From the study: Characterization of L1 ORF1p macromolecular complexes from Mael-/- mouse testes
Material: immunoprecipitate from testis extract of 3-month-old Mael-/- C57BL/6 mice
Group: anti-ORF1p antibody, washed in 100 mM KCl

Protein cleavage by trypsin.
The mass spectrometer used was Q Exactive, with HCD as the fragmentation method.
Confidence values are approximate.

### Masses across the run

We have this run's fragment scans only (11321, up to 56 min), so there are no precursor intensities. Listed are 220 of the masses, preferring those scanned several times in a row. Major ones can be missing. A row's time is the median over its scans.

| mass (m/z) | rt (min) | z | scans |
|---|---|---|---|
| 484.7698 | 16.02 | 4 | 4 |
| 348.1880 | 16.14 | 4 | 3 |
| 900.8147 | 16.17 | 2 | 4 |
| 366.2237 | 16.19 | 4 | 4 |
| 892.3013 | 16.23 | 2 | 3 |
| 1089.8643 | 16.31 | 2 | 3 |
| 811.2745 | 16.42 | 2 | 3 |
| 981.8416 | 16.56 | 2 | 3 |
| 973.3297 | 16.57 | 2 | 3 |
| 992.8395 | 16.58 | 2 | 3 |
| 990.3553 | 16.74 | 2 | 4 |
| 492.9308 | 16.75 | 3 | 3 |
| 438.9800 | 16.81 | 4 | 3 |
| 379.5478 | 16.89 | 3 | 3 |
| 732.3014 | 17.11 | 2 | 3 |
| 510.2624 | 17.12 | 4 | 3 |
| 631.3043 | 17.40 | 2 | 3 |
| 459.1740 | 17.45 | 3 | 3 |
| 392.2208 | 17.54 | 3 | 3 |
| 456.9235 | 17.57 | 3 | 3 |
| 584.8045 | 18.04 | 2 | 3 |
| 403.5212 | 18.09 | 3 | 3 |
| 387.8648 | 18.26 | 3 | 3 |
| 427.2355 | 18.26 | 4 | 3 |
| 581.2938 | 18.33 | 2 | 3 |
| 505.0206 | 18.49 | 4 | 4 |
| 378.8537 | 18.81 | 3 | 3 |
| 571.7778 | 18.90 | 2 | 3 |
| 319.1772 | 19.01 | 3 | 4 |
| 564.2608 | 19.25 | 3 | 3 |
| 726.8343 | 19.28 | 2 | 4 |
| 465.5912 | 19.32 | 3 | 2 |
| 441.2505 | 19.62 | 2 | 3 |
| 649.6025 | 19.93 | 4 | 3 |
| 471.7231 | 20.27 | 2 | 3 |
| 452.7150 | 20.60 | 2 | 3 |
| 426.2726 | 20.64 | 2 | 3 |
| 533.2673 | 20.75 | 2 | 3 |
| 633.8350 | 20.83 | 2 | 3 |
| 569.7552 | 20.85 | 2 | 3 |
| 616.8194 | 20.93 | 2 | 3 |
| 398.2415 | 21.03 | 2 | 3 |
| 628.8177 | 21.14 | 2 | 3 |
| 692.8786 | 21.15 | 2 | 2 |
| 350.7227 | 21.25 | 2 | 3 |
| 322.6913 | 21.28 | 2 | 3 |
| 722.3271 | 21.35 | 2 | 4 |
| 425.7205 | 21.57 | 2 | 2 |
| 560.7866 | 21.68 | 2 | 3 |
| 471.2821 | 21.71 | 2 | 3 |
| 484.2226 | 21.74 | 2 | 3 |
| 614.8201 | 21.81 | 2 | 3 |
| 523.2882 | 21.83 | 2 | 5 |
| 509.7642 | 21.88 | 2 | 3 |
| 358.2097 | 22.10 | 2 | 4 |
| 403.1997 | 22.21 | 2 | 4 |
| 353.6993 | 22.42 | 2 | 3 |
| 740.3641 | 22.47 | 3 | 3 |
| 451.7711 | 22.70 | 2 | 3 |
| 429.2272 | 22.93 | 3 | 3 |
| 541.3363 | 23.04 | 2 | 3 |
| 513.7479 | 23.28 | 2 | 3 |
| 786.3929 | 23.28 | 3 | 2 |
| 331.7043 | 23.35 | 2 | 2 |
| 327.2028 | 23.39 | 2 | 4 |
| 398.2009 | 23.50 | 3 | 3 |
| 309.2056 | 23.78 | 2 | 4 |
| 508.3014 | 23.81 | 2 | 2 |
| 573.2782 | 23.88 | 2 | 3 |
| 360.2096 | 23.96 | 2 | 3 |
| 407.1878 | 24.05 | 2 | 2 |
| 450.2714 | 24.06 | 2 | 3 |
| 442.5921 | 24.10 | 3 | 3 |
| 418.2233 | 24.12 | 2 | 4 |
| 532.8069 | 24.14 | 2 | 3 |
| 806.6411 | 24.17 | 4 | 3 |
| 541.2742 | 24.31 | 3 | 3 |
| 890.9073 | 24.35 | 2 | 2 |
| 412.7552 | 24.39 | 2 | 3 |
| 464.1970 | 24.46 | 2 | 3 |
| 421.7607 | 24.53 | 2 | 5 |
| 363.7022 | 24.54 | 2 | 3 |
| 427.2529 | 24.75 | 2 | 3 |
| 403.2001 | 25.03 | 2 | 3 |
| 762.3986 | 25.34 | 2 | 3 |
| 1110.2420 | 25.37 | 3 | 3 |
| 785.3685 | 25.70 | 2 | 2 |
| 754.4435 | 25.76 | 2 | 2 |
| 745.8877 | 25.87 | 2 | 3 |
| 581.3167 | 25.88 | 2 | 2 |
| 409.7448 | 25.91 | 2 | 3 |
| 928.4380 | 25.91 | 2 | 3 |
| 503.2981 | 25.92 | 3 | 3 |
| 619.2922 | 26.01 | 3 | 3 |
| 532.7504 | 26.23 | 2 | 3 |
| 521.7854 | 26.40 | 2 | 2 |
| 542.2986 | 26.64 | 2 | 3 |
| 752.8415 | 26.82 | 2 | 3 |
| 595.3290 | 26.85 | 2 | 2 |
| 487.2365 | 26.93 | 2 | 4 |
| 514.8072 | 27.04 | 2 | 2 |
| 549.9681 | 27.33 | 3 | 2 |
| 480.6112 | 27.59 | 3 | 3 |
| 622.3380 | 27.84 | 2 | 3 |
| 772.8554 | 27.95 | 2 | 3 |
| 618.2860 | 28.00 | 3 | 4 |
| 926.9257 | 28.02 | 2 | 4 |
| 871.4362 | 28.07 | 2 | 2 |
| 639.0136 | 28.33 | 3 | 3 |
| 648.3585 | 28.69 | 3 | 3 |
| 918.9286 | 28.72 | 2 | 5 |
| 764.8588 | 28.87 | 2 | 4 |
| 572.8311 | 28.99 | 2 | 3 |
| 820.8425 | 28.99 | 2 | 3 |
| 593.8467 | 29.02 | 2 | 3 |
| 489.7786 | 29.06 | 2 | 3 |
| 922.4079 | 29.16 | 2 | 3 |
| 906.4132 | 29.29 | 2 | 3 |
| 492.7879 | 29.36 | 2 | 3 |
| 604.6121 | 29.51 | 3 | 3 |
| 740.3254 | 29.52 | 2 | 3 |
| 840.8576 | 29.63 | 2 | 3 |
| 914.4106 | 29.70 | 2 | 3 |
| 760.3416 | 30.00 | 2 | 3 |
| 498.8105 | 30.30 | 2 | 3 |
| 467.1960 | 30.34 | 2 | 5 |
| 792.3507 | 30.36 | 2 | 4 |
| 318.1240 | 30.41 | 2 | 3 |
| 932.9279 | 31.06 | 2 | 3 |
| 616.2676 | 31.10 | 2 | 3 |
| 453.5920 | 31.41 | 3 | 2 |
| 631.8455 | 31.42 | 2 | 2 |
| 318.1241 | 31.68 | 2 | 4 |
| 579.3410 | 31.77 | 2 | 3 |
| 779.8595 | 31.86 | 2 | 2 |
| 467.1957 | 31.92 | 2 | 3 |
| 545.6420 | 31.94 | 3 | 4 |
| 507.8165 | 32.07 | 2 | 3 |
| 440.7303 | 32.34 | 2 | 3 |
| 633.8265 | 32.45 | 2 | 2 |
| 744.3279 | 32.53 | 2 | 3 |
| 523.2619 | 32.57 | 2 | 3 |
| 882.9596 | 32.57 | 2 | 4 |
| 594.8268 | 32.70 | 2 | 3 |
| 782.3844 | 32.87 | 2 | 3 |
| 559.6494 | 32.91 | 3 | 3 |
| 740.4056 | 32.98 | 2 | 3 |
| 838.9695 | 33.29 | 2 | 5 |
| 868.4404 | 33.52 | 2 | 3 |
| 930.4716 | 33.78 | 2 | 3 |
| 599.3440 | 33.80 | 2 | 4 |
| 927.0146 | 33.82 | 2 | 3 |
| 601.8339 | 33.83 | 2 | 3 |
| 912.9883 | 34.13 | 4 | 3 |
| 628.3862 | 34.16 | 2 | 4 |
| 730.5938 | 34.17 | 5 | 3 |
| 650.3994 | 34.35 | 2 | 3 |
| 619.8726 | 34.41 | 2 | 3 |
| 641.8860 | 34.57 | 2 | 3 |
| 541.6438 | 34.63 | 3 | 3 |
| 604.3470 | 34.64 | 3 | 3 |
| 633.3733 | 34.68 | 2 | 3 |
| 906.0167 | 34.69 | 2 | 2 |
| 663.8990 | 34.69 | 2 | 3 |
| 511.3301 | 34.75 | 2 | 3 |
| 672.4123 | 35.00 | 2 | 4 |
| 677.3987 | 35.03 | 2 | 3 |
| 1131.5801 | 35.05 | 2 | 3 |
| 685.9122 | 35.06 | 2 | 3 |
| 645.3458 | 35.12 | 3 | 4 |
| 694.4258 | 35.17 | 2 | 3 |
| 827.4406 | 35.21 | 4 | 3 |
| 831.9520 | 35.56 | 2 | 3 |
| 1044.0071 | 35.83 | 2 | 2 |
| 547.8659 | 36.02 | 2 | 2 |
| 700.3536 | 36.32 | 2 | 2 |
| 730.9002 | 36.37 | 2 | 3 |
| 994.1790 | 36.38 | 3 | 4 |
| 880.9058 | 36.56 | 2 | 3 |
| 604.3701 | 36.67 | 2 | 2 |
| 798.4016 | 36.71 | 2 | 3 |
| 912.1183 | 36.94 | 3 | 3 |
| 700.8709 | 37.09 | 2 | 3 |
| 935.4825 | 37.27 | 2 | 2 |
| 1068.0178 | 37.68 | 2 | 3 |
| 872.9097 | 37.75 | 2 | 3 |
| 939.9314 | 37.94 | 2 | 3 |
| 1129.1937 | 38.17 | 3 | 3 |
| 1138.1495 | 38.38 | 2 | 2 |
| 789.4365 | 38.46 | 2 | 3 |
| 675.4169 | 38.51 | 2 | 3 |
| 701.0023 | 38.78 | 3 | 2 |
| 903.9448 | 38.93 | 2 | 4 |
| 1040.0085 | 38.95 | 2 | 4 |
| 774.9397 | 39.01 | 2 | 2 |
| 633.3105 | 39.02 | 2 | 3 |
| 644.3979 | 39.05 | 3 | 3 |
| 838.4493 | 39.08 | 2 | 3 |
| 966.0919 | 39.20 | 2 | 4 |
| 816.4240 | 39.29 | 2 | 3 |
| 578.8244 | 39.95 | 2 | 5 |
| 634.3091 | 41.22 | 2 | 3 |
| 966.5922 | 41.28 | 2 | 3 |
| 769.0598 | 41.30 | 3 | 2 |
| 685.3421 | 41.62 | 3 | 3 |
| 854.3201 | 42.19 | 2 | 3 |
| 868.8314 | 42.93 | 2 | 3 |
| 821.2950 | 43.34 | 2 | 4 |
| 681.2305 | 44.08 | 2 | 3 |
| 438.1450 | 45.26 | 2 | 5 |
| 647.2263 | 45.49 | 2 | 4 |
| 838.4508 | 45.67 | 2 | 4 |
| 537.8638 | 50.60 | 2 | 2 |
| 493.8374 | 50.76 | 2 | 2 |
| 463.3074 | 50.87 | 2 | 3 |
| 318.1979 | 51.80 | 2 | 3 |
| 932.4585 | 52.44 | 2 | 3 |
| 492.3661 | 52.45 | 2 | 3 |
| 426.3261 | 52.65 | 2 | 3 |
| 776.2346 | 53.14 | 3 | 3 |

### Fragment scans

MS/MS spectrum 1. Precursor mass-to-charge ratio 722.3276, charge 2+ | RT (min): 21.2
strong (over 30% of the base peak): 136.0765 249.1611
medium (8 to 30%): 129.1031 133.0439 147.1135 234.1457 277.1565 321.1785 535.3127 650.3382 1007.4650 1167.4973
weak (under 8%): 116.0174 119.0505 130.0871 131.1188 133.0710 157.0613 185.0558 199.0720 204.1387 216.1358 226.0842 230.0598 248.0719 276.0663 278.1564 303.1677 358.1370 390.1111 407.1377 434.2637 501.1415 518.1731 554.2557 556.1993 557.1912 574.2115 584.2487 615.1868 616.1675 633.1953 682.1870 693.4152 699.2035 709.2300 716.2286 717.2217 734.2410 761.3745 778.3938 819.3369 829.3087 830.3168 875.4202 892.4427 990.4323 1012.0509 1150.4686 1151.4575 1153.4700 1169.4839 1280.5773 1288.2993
Proposed peptide: YIC[Carbamidomethyl]DNQDTISSK [99%]
Labelled peaks: 147.1135 y1 +K, 234.1457 y2 +S, 321.1785 y3 +S, 434.2637 y4 +I, 535.3127 y5 +T, 650.3382 y6 +D, 778.3938 y7 +Q, 892.4427 y8 +N, 1007.4650 y9 +D, 1167.4973 y10 +C[Carbamidomethyl], 584.2487 y10++, 1280.5773 y11 +I, 277.1565 b2 +YI, 129.1031 y1-H2O, 130.0871 y1-NH3, 216.1358 y2-H2O, 303.1677 y3-H2O, 761.3745 y7-NH3, 875.4202 y8-NH3, 990.4323 y9-NH3, 1150.4686 y10-NH3, 249.1611 a2, 248.0719 internal-C[Carbamidomethyl]D-CO, 276.0663 internal-C[Carbamidomethyl]D, 358.1370 internal-DNQ, 390.1111 internal-C[Carbamidomethyl]DN, 133.0439 Imm-C(cam), 136.0765 Imm-Y

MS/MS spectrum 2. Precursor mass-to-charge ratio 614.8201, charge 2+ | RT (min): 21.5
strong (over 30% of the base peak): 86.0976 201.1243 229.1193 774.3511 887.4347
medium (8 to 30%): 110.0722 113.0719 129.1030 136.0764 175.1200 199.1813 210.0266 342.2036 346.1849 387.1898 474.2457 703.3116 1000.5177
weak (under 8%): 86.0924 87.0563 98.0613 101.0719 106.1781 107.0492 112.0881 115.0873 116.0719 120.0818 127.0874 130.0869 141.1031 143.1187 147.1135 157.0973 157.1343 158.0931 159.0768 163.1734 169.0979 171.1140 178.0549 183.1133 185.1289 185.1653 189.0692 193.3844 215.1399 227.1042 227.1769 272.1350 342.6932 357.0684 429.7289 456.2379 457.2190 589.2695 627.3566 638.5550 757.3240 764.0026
Proposed peptide: VEIIANDQGNR [99%]
Labelled peaks: 175.1200 y1 +R, 346.1849 y3 +GN, 474.2457 y4 +Q, 589.2695 y5 +D, 703.3116 y6 +N, 774.3511 y7 +A, 887.4347 y8 +I, 1000.5177 y9 +I, 229.1193 b2 +VE, 342.2036 b3 +I, 158.0931 y1-NH3, 272.1350 y2-NH3, 457.2190 y4-NH3, 757.3240 y7-NH3, 201.1243 a2, 157.1343 internal-IA-CO, 185.1289 internal-IA, 199.1813 internal-II-CO, 227.1769 internal-II, 86.0976 Imm-L/I, 87.0563 Imm-N, 101.0719 Imm-Q, 112.0881 Imm-R-NH3

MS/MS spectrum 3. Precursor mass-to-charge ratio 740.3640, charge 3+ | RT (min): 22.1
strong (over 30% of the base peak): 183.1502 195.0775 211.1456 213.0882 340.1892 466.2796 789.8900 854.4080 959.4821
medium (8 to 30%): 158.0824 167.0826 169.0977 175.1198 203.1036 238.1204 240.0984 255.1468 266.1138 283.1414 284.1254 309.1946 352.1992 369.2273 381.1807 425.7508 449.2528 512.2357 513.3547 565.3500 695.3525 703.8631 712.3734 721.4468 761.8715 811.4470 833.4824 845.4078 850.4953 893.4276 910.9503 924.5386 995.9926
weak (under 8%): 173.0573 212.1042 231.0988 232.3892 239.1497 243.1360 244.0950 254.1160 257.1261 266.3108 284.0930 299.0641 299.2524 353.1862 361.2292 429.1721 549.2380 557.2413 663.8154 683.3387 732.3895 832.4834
Proposed peptide: ETAPLEGDQQQGDERVPPPR [99%]
Labelled peaks: 175.1198 y1 +R, 369.2273 y3 +PP, 466.2796 y4 +P, 565.3500 y5 +V, 721.4468 y6 +R, 361.2292 y6++, 850.4953 y7 +E, 425.7508 y7++, 703.8631 y12++, 789.8900 y14++ +GD, 854.4080 y15++ +E, 910.9503 y16++ +L, 959.4821 y17++ +P, 231.0988 b2 +ET, 255.1468 y2-NH3, 352.1992 y3-NH3, 449.2528 y4-NH3, 832.4834 y7-H2O, 695.3525 y12-NH3++, 845.4078 y15-H2O++, 213.0882 b2-H2O, 284.1254 b3-H2O, 381.1807 b4-H2O, 203.1036 a2, 169.0977 internal-AP, 173.0573 internal-GD, 183.1502 internal-PL-CO, 211.1456 internal-PL, 243.1360 internal-LE, 244.0950 internal-DQ, 257.1261 internal-QQ, 340.1892 internal-PLE, 429.1721 internal-GDQQ, 512.2357 internal-PLEGD

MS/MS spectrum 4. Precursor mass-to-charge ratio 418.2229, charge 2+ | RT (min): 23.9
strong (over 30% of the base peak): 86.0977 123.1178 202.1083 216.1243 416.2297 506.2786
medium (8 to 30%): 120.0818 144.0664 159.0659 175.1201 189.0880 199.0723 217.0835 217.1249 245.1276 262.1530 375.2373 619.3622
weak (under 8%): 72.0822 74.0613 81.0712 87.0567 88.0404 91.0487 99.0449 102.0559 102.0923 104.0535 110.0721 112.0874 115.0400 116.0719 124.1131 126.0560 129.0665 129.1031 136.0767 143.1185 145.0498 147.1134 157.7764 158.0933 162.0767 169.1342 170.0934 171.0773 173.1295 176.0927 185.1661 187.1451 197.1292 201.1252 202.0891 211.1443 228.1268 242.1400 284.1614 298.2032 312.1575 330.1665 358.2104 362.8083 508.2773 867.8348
Proposed peptide: DTLMISR [99%]
Labelled peaks: 175.1201 y1 +R, 262.1530 y2 +S, 375.2373 y3 +I, 506.2786 y4 +M, 619.3622 y5 +L, 217.0835 b2 +DT, 330.1665 b3 +L, 158.0933 y1-NH3, 245.1276 y2-NH3, 358.2104 y3-NH3, 199.0723 b2-H2O, 312.1575 b3-H2O, 88.0404 a1, 189.0880 a2, 74.0613 Imm-T, 86.0977 Imm-L/I, 104.0535 Imm-M, 112.0874 Imm-R-NH3

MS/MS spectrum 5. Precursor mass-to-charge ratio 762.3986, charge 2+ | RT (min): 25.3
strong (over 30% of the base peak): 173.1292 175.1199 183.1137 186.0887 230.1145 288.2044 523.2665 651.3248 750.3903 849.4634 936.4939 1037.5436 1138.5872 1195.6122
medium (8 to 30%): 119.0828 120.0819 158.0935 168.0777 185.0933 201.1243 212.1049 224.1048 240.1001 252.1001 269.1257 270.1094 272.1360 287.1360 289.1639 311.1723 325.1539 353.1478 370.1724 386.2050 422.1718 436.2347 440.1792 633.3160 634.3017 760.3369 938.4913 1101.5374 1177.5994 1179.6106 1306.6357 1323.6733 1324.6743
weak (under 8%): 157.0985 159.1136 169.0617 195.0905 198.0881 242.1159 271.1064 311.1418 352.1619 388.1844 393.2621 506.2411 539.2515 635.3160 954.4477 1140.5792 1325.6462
Proposed peptide: VTQGTTSVVQSFNR [99%]
Labelled peaks: 175.1199 y1 +R, 289.1639 y2 +N, 436.2347 y3 +F, 523.2665 y4 +S, 651.3248 y5 +Q, 750.3903 y6 +V, 849.4634 y7 +V, 936.4939 y8 +S, 1037.5436 y9 +T, 1138.5872 y10 +T, 1195.6122 y11 +G, 1323.6733 y12 +Q, 201.1243 b2 +VT, 386.2050 b4 +QG, 158.0935 y1-NH3, 272.1360 y2-NH3, 506.2411 y4-NH3, 633.3160 y5-H2O, 634.3017 y5-NH3, 1177.5994 y11-H2O, 1306.6357 y12-NH3, 183.1137 b2-H2O, 311.1723 b3-H2O, 173.1292 a2, 186.0887 internal-QG, 212.1049 internal-TQ-H2O, 230.1145 internal-TQ, 269.1257 internal-TQG-H2O, 287.1360 internal-TQG, 388.1844 internal-TQGT, 120.0819 Imm-F, 1324.6743 y12 isotope

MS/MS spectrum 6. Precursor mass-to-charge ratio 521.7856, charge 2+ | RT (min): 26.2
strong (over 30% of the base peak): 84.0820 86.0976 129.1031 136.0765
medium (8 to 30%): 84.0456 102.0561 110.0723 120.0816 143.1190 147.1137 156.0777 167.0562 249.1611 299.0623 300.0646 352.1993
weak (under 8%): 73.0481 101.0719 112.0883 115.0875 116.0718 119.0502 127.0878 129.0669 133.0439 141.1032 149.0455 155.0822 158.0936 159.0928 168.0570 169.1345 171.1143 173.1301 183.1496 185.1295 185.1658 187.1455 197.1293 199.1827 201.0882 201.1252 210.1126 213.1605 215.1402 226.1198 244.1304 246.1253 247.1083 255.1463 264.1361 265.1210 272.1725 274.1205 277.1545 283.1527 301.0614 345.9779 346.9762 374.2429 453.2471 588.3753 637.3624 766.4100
Proposed peptide: LYEALTPVH [99%]
Labelled peaks: 156.0777 y1 +H, 255.1463 y2 +V, 352.1993 y3 +P, 453.2471 y4 +T, 637.3624 y6 +AL, 766.4100 y7 +E, 277.1545 b2 +LY, 249.1611 a2, 169.1345 internal-PV-CO, 185.1295 internal-AL, 187.1455 internal-LT-CO, 197.1293 internal-PV, 201.0882 internal-EA, 215.1402 internal-LT, 84.0456 Imm-E-H2O, 86.0976 Imm-L/I, 102.0561 Imm-E, 110.0723 Imm-H, 136.0765 Imm-Y

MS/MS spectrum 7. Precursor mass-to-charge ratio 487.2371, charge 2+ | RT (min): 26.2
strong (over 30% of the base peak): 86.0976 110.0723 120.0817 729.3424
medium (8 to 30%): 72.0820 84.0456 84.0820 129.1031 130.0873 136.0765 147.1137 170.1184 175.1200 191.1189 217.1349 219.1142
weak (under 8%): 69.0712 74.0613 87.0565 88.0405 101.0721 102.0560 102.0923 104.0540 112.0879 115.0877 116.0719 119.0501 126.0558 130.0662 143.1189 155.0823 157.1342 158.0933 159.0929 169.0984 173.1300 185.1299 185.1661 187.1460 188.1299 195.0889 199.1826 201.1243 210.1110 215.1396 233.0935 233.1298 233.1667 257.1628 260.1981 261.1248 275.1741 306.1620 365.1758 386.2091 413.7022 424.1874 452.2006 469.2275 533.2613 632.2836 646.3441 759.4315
Proposed peptide: FPPYYMR [99%]
Labelled peaks: 175.1200 y1 +R, 306.1620 y2 +M, 469.2275 y3 +Y, 632.2836 y4 +Y, 729.3424 y5 +P, 365.1758 y5++, 413.7022 y6++ +P, 158.0933 y1-NH3, 452.2006 y3-NH3, 217.1349 a2, 424.1874 internal-PYY, 104.0540 Imm-M, 112.0879 Imm-R-NH3, 120.0817 Imm-F, 136.0765 Imm-Y

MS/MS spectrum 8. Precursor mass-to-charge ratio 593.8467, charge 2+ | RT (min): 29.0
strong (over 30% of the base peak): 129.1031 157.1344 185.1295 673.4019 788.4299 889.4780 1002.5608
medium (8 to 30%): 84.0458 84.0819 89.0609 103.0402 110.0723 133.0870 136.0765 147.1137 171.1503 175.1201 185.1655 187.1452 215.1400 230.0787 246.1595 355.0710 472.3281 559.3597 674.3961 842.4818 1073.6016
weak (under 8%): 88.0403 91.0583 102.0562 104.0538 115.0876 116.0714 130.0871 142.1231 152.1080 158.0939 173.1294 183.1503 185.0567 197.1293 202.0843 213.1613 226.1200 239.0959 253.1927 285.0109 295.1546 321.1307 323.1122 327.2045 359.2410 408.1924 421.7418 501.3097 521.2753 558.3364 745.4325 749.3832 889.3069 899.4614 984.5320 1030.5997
Proposed peptide: IALTDNSLIAR [99%]
Labelled peaks: 175.1201 y1 +R, 246.1595 y2 +A, 359.2410 y3 +I, 472.3281 y4 +L, 559.3597 y5 +S, 673.4019 y6 +N, 788.4299 y7 +D, 889.4780 y8 +T, 1002.5608 y9 +L, 1073.6016 y10 +A, 185.1295 b2 +IA, 158.0939 y1-NH3, 157.1344 a2, 187.1452 internal-LT-CO, 197.1293 internal-LT-H2O, 202.0843 internal-NS, 215.1400 internal-LT, 230.0787 internal-DN, 88.0403 Imm-D

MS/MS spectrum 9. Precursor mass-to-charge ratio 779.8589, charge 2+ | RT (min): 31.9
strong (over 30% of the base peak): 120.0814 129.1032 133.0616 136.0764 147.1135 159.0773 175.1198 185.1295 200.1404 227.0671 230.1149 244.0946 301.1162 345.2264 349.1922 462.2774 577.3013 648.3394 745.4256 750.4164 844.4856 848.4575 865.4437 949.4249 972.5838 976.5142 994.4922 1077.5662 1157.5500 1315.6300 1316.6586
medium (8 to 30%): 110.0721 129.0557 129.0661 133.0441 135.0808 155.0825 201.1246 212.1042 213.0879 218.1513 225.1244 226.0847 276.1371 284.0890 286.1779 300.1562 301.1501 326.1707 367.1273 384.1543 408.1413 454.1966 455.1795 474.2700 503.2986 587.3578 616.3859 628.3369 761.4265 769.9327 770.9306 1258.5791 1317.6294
Proposed peptide: DQGTYEDYLEGLR [99%]
Labelled peaks: 175.1198 y1 +R, 345.2264 y3 +GL, 474.2700 y4 +E, 587.3578 y5 +L, 750.4164 y6 +Y, 865.4437 y7 +D, 994.4922 y8 +E, 1157.5500 y9 +Y, 1315.6300 y11 +GT, 244.0946 b2 +DQ, 301.1162 b3 +G, 226.0847 b2-H2O, 227.0671 b2-NH3, 284.0890 b3-NH3, 384.1543 b4-H2O, 300.1562 internal-LEG, 408.1413 internal-YED, 136.0764 Imm-Y
Looks chimeric with: QLDDLKVELSQLR, charge 2, m/z 778.94; its peaks: 503.2986 y4, 616.3859 y5, 745.4256 y6, 972.5838 y8

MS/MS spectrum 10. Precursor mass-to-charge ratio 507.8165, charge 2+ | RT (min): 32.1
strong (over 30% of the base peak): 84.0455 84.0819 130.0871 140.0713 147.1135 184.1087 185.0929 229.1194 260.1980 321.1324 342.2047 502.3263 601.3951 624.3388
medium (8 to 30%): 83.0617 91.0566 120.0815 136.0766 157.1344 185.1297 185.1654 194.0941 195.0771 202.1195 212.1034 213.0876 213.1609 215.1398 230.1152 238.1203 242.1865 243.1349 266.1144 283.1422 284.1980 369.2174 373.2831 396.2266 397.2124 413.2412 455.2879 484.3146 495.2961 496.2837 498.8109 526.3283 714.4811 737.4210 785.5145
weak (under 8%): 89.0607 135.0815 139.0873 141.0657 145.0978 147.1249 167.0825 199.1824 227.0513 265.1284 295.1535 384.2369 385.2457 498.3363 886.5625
Proposed peptide: QTALVELLK [99%]
Labelled peaks: 147.1135 y1 +K, 260.1980 y2 +L, 373.2831 y3 +L, 502.3263 y4 +E, 601.3951 y5 +V, 714.4811 y6 +L, 785.5145 y7 +A, 886.5625 y8 +T, 230.1152 b2 +QT, 130.0871 y1-NH3, 242.1865 y2-H2O, 484.3146 y4-H2O, 212.1034 b2-H2O, 213.0876 b2-NH3, 283.1422 b3-H2O, 396.2266 b4-H2O, 397.2124 b4-NH3, 495.2961 b5-H2O, 496.2837 b5-NH3, 624.3388 b6-H2O, 737.4210 b7-H2O, 202.1195 a2, 498.8109 precursor-H2O++, 157.1344 internal-AL-CO, 185.1297 internal-AL, 185.1654 internal-LV-CO, 213.1609 internal-LV, 215.1398 internal-EL-CO, 229.1194 internal-VE, 243.1349 internal-EL, 284.1980 internal-ALV, 342.2047 internal-LVE, 385.2457 internal-TALV, 413.2412 internal-ALVE, 455.2879 internal-LVEL, 84.0455 Imm-E-H2O, 84.0819 Imm-K-NH3

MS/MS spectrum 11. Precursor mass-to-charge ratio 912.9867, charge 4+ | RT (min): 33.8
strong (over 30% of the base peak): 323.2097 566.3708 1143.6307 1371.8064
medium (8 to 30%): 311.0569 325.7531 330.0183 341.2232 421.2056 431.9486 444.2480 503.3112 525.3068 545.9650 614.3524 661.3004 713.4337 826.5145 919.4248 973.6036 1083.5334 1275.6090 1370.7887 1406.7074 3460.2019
Proposed peptide: VDKTVAPSTC[Carbamidomethyl]SKPTC[Carbamidomethyl]PPPELLGGPSVFIFPPKPK [60%]
Labelled peaks: 566.3708 y5, 713.4337 y6 +F, 826.5145 y7 +I, 973.6036 y8 +F, 1370.7887 y13, 444.2480 b4, 614.3524 b6 +VA, 1083.5334 b20++, 525.3068 b5-H2O, 323.2097 internal-PPK, 661.3004 internal-PSTC[Carbamidomethyl]SK

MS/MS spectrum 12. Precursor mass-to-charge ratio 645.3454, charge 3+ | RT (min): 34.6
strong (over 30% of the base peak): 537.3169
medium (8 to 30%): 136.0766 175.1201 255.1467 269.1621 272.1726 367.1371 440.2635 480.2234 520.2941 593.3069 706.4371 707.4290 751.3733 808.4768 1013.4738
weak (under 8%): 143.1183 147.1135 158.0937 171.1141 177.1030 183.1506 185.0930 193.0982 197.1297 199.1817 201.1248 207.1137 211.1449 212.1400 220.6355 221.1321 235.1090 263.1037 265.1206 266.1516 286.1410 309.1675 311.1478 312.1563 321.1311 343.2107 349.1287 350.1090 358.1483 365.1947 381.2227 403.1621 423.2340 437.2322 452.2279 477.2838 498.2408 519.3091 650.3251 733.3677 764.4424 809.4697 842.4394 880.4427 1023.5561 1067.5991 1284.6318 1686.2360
Proposed peptide: DNHLLGTFDLTGIPPAPR [99%]
Labelled peaks: 175.1201 y1 +R, 272.1726 y2 +P, 343.2107 y3 +A, 440.2635 y4 +P, 220.6355 y4++, 537.3169 y5 +P, 269.1621 y5++, 707.4290 y7 +GI, 808.4768 y8 +T, 367.1371 b3 +DNH, 480.2234 b4 +L, 593.3069 b5 +L, 650.3251 b6 +G, 751.3733 b7 +T, 1013.4738 b9 +FD, 1284.6318 b12 +LTG, 158.0937 y1-NH3, 255.1467 y2-NH3, 423.2340 y4-NH3, 520.2941 y5-NH3, 349.1287 b3-H2O, 350.1090 b3-NH3, 733.3677 b7-H2O, 498.2408 b9-H2O++, 452.2279 a4, 143.1183 internal-LG-CO, 171.1141 internal-LG, 183.1506 internal-IP-CO, 211.1449 internal-IP, 235.1090 internal-FD-CO, 263.1037 internal-FD, 266.1516 internal-PPA, 365.1947 internal-NHL

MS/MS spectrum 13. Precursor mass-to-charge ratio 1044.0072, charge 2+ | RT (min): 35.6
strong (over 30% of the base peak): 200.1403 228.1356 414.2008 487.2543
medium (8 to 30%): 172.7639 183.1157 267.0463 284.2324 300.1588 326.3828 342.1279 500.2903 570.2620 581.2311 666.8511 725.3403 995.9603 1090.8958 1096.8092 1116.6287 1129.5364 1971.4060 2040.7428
Proposed peptide: NIADLMTQAGVEELDPENK [60%]
Labelled peaks: 487.2543 y4, 1129.5364 y10, 228.1356 b2 +NI, 414.2008 b4 +AD, 200.1403 a2, 342.1279 internal-DPE

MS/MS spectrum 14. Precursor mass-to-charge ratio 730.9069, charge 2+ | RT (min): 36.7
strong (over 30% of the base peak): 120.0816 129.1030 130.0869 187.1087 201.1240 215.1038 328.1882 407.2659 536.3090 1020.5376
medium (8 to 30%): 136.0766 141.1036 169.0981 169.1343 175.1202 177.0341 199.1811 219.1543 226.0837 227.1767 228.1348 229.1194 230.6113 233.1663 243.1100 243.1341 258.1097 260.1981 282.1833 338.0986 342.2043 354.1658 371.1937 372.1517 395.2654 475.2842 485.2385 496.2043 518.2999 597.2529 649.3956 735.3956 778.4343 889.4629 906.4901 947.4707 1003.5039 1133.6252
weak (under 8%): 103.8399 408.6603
Proposed peptide: VDLLNQEIEFLK [99%]
Labelled peaks: 260.1981 y2 +LK, 407.2659 y3 +F, 536.3090 y4 +E, 649.3956 y5 +I, 778.4343 y6 +E, 906.4901 y7 +Q, 1020.5376 y8 +N, 1133.6252 y9 +L, 215.1038 b2 +VD, 328.1882 b3 +L, 129.1030 y1-H2O, 130.0869 y1-NH3, 518.2999 y4-H2O, 889.4629 y7-NH3, 1003.5039 y8-NH3, 187.1087 a2, 199.1811 internal-LL-CO, 201.1240 internal-DL-CO, 227.1767 internal-LL, 228.1348 internal-LN, 229.1194 internal-DL, 243.1100 internal-NQ, 243.1341 internal-EI, 258.1097 internal-QE, 342.2043 internal-DLL, 371.1937 internal-QEI, 372.1517 internal-NQE, 485.2385 internal-LNQE, 120.0816 Imm-F

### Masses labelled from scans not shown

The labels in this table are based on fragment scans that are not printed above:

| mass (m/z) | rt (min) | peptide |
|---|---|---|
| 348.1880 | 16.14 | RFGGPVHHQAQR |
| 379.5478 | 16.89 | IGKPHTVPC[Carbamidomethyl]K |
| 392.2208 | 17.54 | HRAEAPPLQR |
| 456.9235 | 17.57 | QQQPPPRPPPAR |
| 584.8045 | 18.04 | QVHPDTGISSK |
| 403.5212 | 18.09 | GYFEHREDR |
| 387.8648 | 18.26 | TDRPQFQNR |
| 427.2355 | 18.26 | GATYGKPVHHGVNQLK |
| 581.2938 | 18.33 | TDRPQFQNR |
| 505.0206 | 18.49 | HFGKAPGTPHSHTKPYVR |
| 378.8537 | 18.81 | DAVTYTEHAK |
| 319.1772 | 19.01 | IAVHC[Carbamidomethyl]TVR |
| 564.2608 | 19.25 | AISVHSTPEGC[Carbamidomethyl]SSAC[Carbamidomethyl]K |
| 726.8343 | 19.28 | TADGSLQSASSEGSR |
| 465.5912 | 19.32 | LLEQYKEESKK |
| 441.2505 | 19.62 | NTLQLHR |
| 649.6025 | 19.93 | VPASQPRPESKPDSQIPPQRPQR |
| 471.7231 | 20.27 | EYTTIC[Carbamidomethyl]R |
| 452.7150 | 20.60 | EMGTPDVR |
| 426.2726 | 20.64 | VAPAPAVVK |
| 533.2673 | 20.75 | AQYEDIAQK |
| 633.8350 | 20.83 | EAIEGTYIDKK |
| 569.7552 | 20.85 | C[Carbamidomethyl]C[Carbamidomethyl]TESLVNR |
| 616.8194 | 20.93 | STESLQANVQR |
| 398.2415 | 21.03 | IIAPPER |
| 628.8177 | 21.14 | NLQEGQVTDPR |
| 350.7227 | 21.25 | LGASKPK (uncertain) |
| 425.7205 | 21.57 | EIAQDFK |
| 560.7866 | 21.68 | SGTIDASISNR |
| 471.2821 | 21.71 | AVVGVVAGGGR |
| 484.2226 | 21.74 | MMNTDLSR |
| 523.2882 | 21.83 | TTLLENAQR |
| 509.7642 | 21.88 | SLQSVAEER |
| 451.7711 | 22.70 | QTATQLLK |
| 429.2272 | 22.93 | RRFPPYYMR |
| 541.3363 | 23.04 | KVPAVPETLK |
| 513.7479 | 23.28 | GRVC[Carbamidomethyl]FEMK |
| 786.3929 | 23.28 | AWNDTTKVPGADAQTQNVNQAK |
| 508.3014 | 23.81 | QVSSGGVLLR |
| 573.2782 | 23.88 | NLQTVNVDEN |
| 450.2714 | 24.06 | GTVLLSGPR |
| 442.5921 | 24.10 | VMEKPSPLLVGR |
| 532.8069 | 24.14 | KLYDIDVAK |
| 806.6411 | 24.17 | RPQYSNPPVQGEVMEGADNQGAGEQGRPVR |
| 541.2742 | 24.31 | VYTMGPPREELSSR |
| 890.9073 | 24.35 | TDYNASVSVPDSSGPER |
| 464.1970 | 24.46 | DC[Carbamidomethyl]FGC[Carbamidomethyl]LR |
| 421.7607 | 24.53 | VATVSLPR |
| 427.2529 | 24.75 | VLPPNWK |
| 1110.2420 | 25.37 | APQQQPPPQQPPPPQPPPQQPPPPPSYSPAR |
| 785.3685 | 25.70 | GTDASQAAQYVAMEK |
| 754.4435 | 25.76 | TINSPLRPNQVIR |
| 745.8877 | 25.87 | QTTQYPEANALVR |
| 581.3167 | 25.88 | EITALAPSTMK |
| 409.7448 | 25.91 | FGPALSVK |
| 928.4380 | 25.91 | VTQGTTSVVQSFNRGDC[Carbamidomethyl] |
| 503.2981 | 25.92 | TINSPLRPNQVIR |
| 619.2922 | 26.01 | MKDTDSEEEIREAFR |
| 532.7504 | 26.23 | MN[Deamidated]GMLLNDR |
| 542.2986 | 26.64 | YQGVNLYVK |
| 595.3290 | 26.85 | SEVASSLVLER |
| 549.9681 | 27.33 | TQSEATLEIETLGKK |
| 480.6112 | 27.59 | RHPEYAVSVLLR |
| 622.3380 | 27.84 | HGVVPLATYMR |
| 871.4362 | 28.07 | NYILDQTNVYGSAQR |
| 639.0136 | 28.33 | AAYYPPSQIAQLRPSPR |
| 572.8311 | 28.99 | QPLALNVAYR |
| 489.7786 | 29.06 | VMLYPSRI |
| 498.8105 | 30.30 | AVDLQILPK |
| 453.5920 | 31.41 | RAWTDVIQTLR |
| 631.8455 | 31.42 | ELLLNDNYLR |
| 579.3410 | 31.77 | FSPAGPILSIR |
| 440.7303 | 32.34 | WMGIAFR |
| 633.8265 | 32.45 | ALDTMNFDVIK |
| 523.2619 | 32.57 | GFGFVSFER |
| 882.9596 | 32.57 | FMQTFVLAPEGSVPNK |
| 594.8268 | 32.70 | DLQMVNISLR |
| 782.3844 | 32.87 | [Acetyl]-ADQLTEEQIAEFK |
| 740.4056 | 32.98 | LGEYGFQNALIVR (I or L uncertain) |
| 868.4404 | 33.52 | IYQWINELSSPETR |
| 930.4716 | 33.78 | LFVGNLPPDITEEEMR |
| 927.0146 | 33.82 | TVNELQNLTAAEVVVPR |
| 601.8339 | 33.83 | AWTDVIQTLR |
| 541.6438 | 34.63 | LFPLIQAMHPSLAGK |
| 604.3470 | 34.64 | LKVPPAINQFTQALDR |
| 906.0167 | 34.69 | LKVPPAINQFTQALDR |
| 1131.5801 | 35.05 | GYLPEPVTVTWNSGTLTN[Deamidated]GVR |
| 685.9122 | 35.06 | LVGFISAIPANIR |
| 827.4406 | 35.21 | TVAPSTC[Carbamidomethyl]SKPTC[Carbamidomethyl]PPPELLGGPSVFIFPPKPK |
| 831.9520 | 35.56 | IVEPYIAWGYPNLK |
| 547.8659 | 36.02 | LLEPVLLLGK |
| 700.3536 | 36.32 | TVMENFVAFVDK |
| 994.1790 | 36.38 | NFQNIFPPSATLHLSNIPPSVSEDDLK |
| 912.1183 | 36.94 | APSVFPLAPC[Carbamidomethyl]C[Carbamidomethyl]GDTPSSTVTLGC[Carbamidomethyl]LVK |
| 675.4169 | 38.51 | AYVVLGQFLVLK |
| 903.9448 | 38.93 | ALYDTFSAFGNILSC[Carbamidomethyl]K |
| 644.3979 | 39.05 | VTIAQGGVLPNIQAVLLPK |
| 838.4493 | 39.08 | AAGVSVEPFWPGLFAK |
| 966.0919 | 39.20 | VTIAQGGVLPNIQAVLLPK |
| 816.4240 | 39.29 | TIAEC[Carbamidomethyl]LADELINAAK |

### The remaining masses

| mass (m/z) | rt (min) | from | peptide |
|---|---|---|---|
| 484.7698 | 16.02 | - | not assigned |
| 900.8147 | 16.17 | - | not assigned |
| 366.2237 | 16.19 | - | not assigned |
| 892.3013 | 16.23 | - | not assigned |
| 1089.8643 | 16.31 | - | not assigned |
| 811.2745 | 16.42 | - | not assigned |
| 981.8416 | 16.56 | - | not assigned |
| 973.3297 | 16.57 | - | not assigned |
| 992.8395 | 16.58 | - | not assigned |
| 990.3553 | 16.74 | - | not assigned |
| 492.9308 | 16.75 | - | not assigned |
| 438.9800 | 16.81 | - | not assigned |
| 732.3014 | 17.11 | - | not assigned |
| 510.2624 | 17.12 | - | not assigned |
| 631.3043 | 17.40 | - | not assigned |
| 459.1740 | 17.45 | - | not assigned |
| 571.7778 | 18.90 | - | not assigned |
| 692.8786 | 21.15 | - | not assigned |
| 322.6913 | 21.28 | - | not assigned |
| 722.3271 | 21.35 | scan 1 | YIC[Carbamidomethyl]DNQDTISSK |
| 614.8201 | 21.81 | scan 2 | VEIIANDQGNR |
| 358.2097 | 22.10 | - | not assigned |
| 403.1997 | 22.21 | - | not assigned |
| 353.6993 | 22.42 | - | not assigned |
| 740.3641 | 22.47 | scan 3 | ETAPLEGDQQQGDERVPPPR |
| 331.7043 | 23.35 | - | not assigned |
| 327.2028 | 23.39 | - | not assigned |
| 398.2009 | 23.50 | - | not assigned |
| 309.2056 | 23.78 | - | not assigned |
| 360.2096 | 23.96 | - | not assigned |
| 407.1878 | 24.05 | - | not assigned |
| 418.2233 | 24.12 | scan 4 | DTLMISR |
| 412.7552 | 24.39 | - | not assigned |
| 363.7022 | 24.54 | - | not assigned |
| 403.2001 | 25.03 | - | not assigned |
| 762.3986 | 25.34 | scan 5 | VTQGTTSVVQSFNR |
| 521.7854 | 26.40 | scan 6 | LYEALTPVH |
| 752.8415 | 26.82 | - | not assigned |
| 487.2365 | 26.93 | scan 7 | FPPYYMR |
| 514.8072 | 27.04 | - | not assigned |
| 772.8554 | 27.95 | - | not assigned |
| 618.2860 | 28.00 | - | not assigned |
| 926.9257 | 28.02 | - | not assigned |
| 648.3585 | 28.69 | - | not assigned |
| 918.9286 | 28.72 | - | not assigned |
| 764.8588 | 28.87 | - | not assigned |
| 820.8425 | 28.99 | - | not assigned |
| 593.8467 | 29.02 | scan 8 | IALTDNSLIAR |
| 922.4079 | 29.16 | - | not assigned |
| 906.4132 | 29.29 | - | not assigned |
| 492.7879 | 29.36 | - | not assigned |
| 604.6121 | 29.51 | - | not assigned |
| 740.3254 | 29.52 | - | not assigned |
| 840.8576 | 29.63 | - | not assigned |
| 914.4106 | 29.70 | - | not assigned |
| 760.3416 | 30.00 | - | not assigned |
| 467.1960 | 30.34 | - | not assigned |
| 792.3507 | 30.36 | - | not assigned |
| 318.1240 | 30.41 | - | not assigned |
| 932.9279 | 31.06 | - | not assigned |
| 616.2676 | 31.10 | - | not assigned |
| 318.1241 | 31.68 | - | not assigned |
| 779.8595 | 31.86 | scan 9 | DQGTYEDYLEGLR |
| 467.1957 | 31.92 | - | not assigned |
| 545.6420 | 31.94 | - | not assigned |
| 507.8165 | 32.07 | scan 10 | QTALVELLK |
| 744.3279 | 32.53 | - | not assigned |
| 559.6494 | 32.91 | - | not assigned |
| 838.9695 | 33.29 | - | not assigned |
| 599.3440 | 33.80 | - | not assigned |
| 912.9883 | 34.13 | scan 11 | VDKTVAPSTC[Carbamidomethyl]SKPTC[Carbamidomethyl]PPPELLGGPSVFIFPPKPK (uncertain) |
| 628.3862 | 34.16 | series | likely an ethoxylated polymer, in a series with steps of C2H4O |
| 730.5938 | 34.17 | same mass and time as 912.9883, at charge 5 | VDKTVAPSTC[Carbamidomethyl]SKPTC[Carbamidomethyl]PPPELLGGPSVFIFPPKPK (uncertain) |
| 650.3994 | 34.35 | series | likely an ethoxylated polymer, in a series with steps of C2H4O |
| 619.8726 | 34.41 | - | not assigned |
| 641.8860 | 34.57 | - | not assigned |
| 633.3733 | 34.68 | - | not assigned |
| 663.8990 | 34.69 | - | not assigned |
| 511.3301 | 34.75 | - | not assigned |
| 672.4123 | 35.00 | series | likely an ethoxylated polymer, in a series with steps of C2H4O |
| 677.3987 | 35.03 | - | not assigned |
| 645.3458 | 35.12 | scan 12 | DNHLLGTFDLTGIPPAPR |
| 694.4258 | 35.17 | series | likely an ethoxylated polymer, in a series with steps of C2H4O |
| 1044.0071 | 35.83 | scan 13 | NIADLMTQAGVEELDPENK (uncertain) |
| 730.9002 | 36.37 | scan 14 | VDLLNQEIEFLK |
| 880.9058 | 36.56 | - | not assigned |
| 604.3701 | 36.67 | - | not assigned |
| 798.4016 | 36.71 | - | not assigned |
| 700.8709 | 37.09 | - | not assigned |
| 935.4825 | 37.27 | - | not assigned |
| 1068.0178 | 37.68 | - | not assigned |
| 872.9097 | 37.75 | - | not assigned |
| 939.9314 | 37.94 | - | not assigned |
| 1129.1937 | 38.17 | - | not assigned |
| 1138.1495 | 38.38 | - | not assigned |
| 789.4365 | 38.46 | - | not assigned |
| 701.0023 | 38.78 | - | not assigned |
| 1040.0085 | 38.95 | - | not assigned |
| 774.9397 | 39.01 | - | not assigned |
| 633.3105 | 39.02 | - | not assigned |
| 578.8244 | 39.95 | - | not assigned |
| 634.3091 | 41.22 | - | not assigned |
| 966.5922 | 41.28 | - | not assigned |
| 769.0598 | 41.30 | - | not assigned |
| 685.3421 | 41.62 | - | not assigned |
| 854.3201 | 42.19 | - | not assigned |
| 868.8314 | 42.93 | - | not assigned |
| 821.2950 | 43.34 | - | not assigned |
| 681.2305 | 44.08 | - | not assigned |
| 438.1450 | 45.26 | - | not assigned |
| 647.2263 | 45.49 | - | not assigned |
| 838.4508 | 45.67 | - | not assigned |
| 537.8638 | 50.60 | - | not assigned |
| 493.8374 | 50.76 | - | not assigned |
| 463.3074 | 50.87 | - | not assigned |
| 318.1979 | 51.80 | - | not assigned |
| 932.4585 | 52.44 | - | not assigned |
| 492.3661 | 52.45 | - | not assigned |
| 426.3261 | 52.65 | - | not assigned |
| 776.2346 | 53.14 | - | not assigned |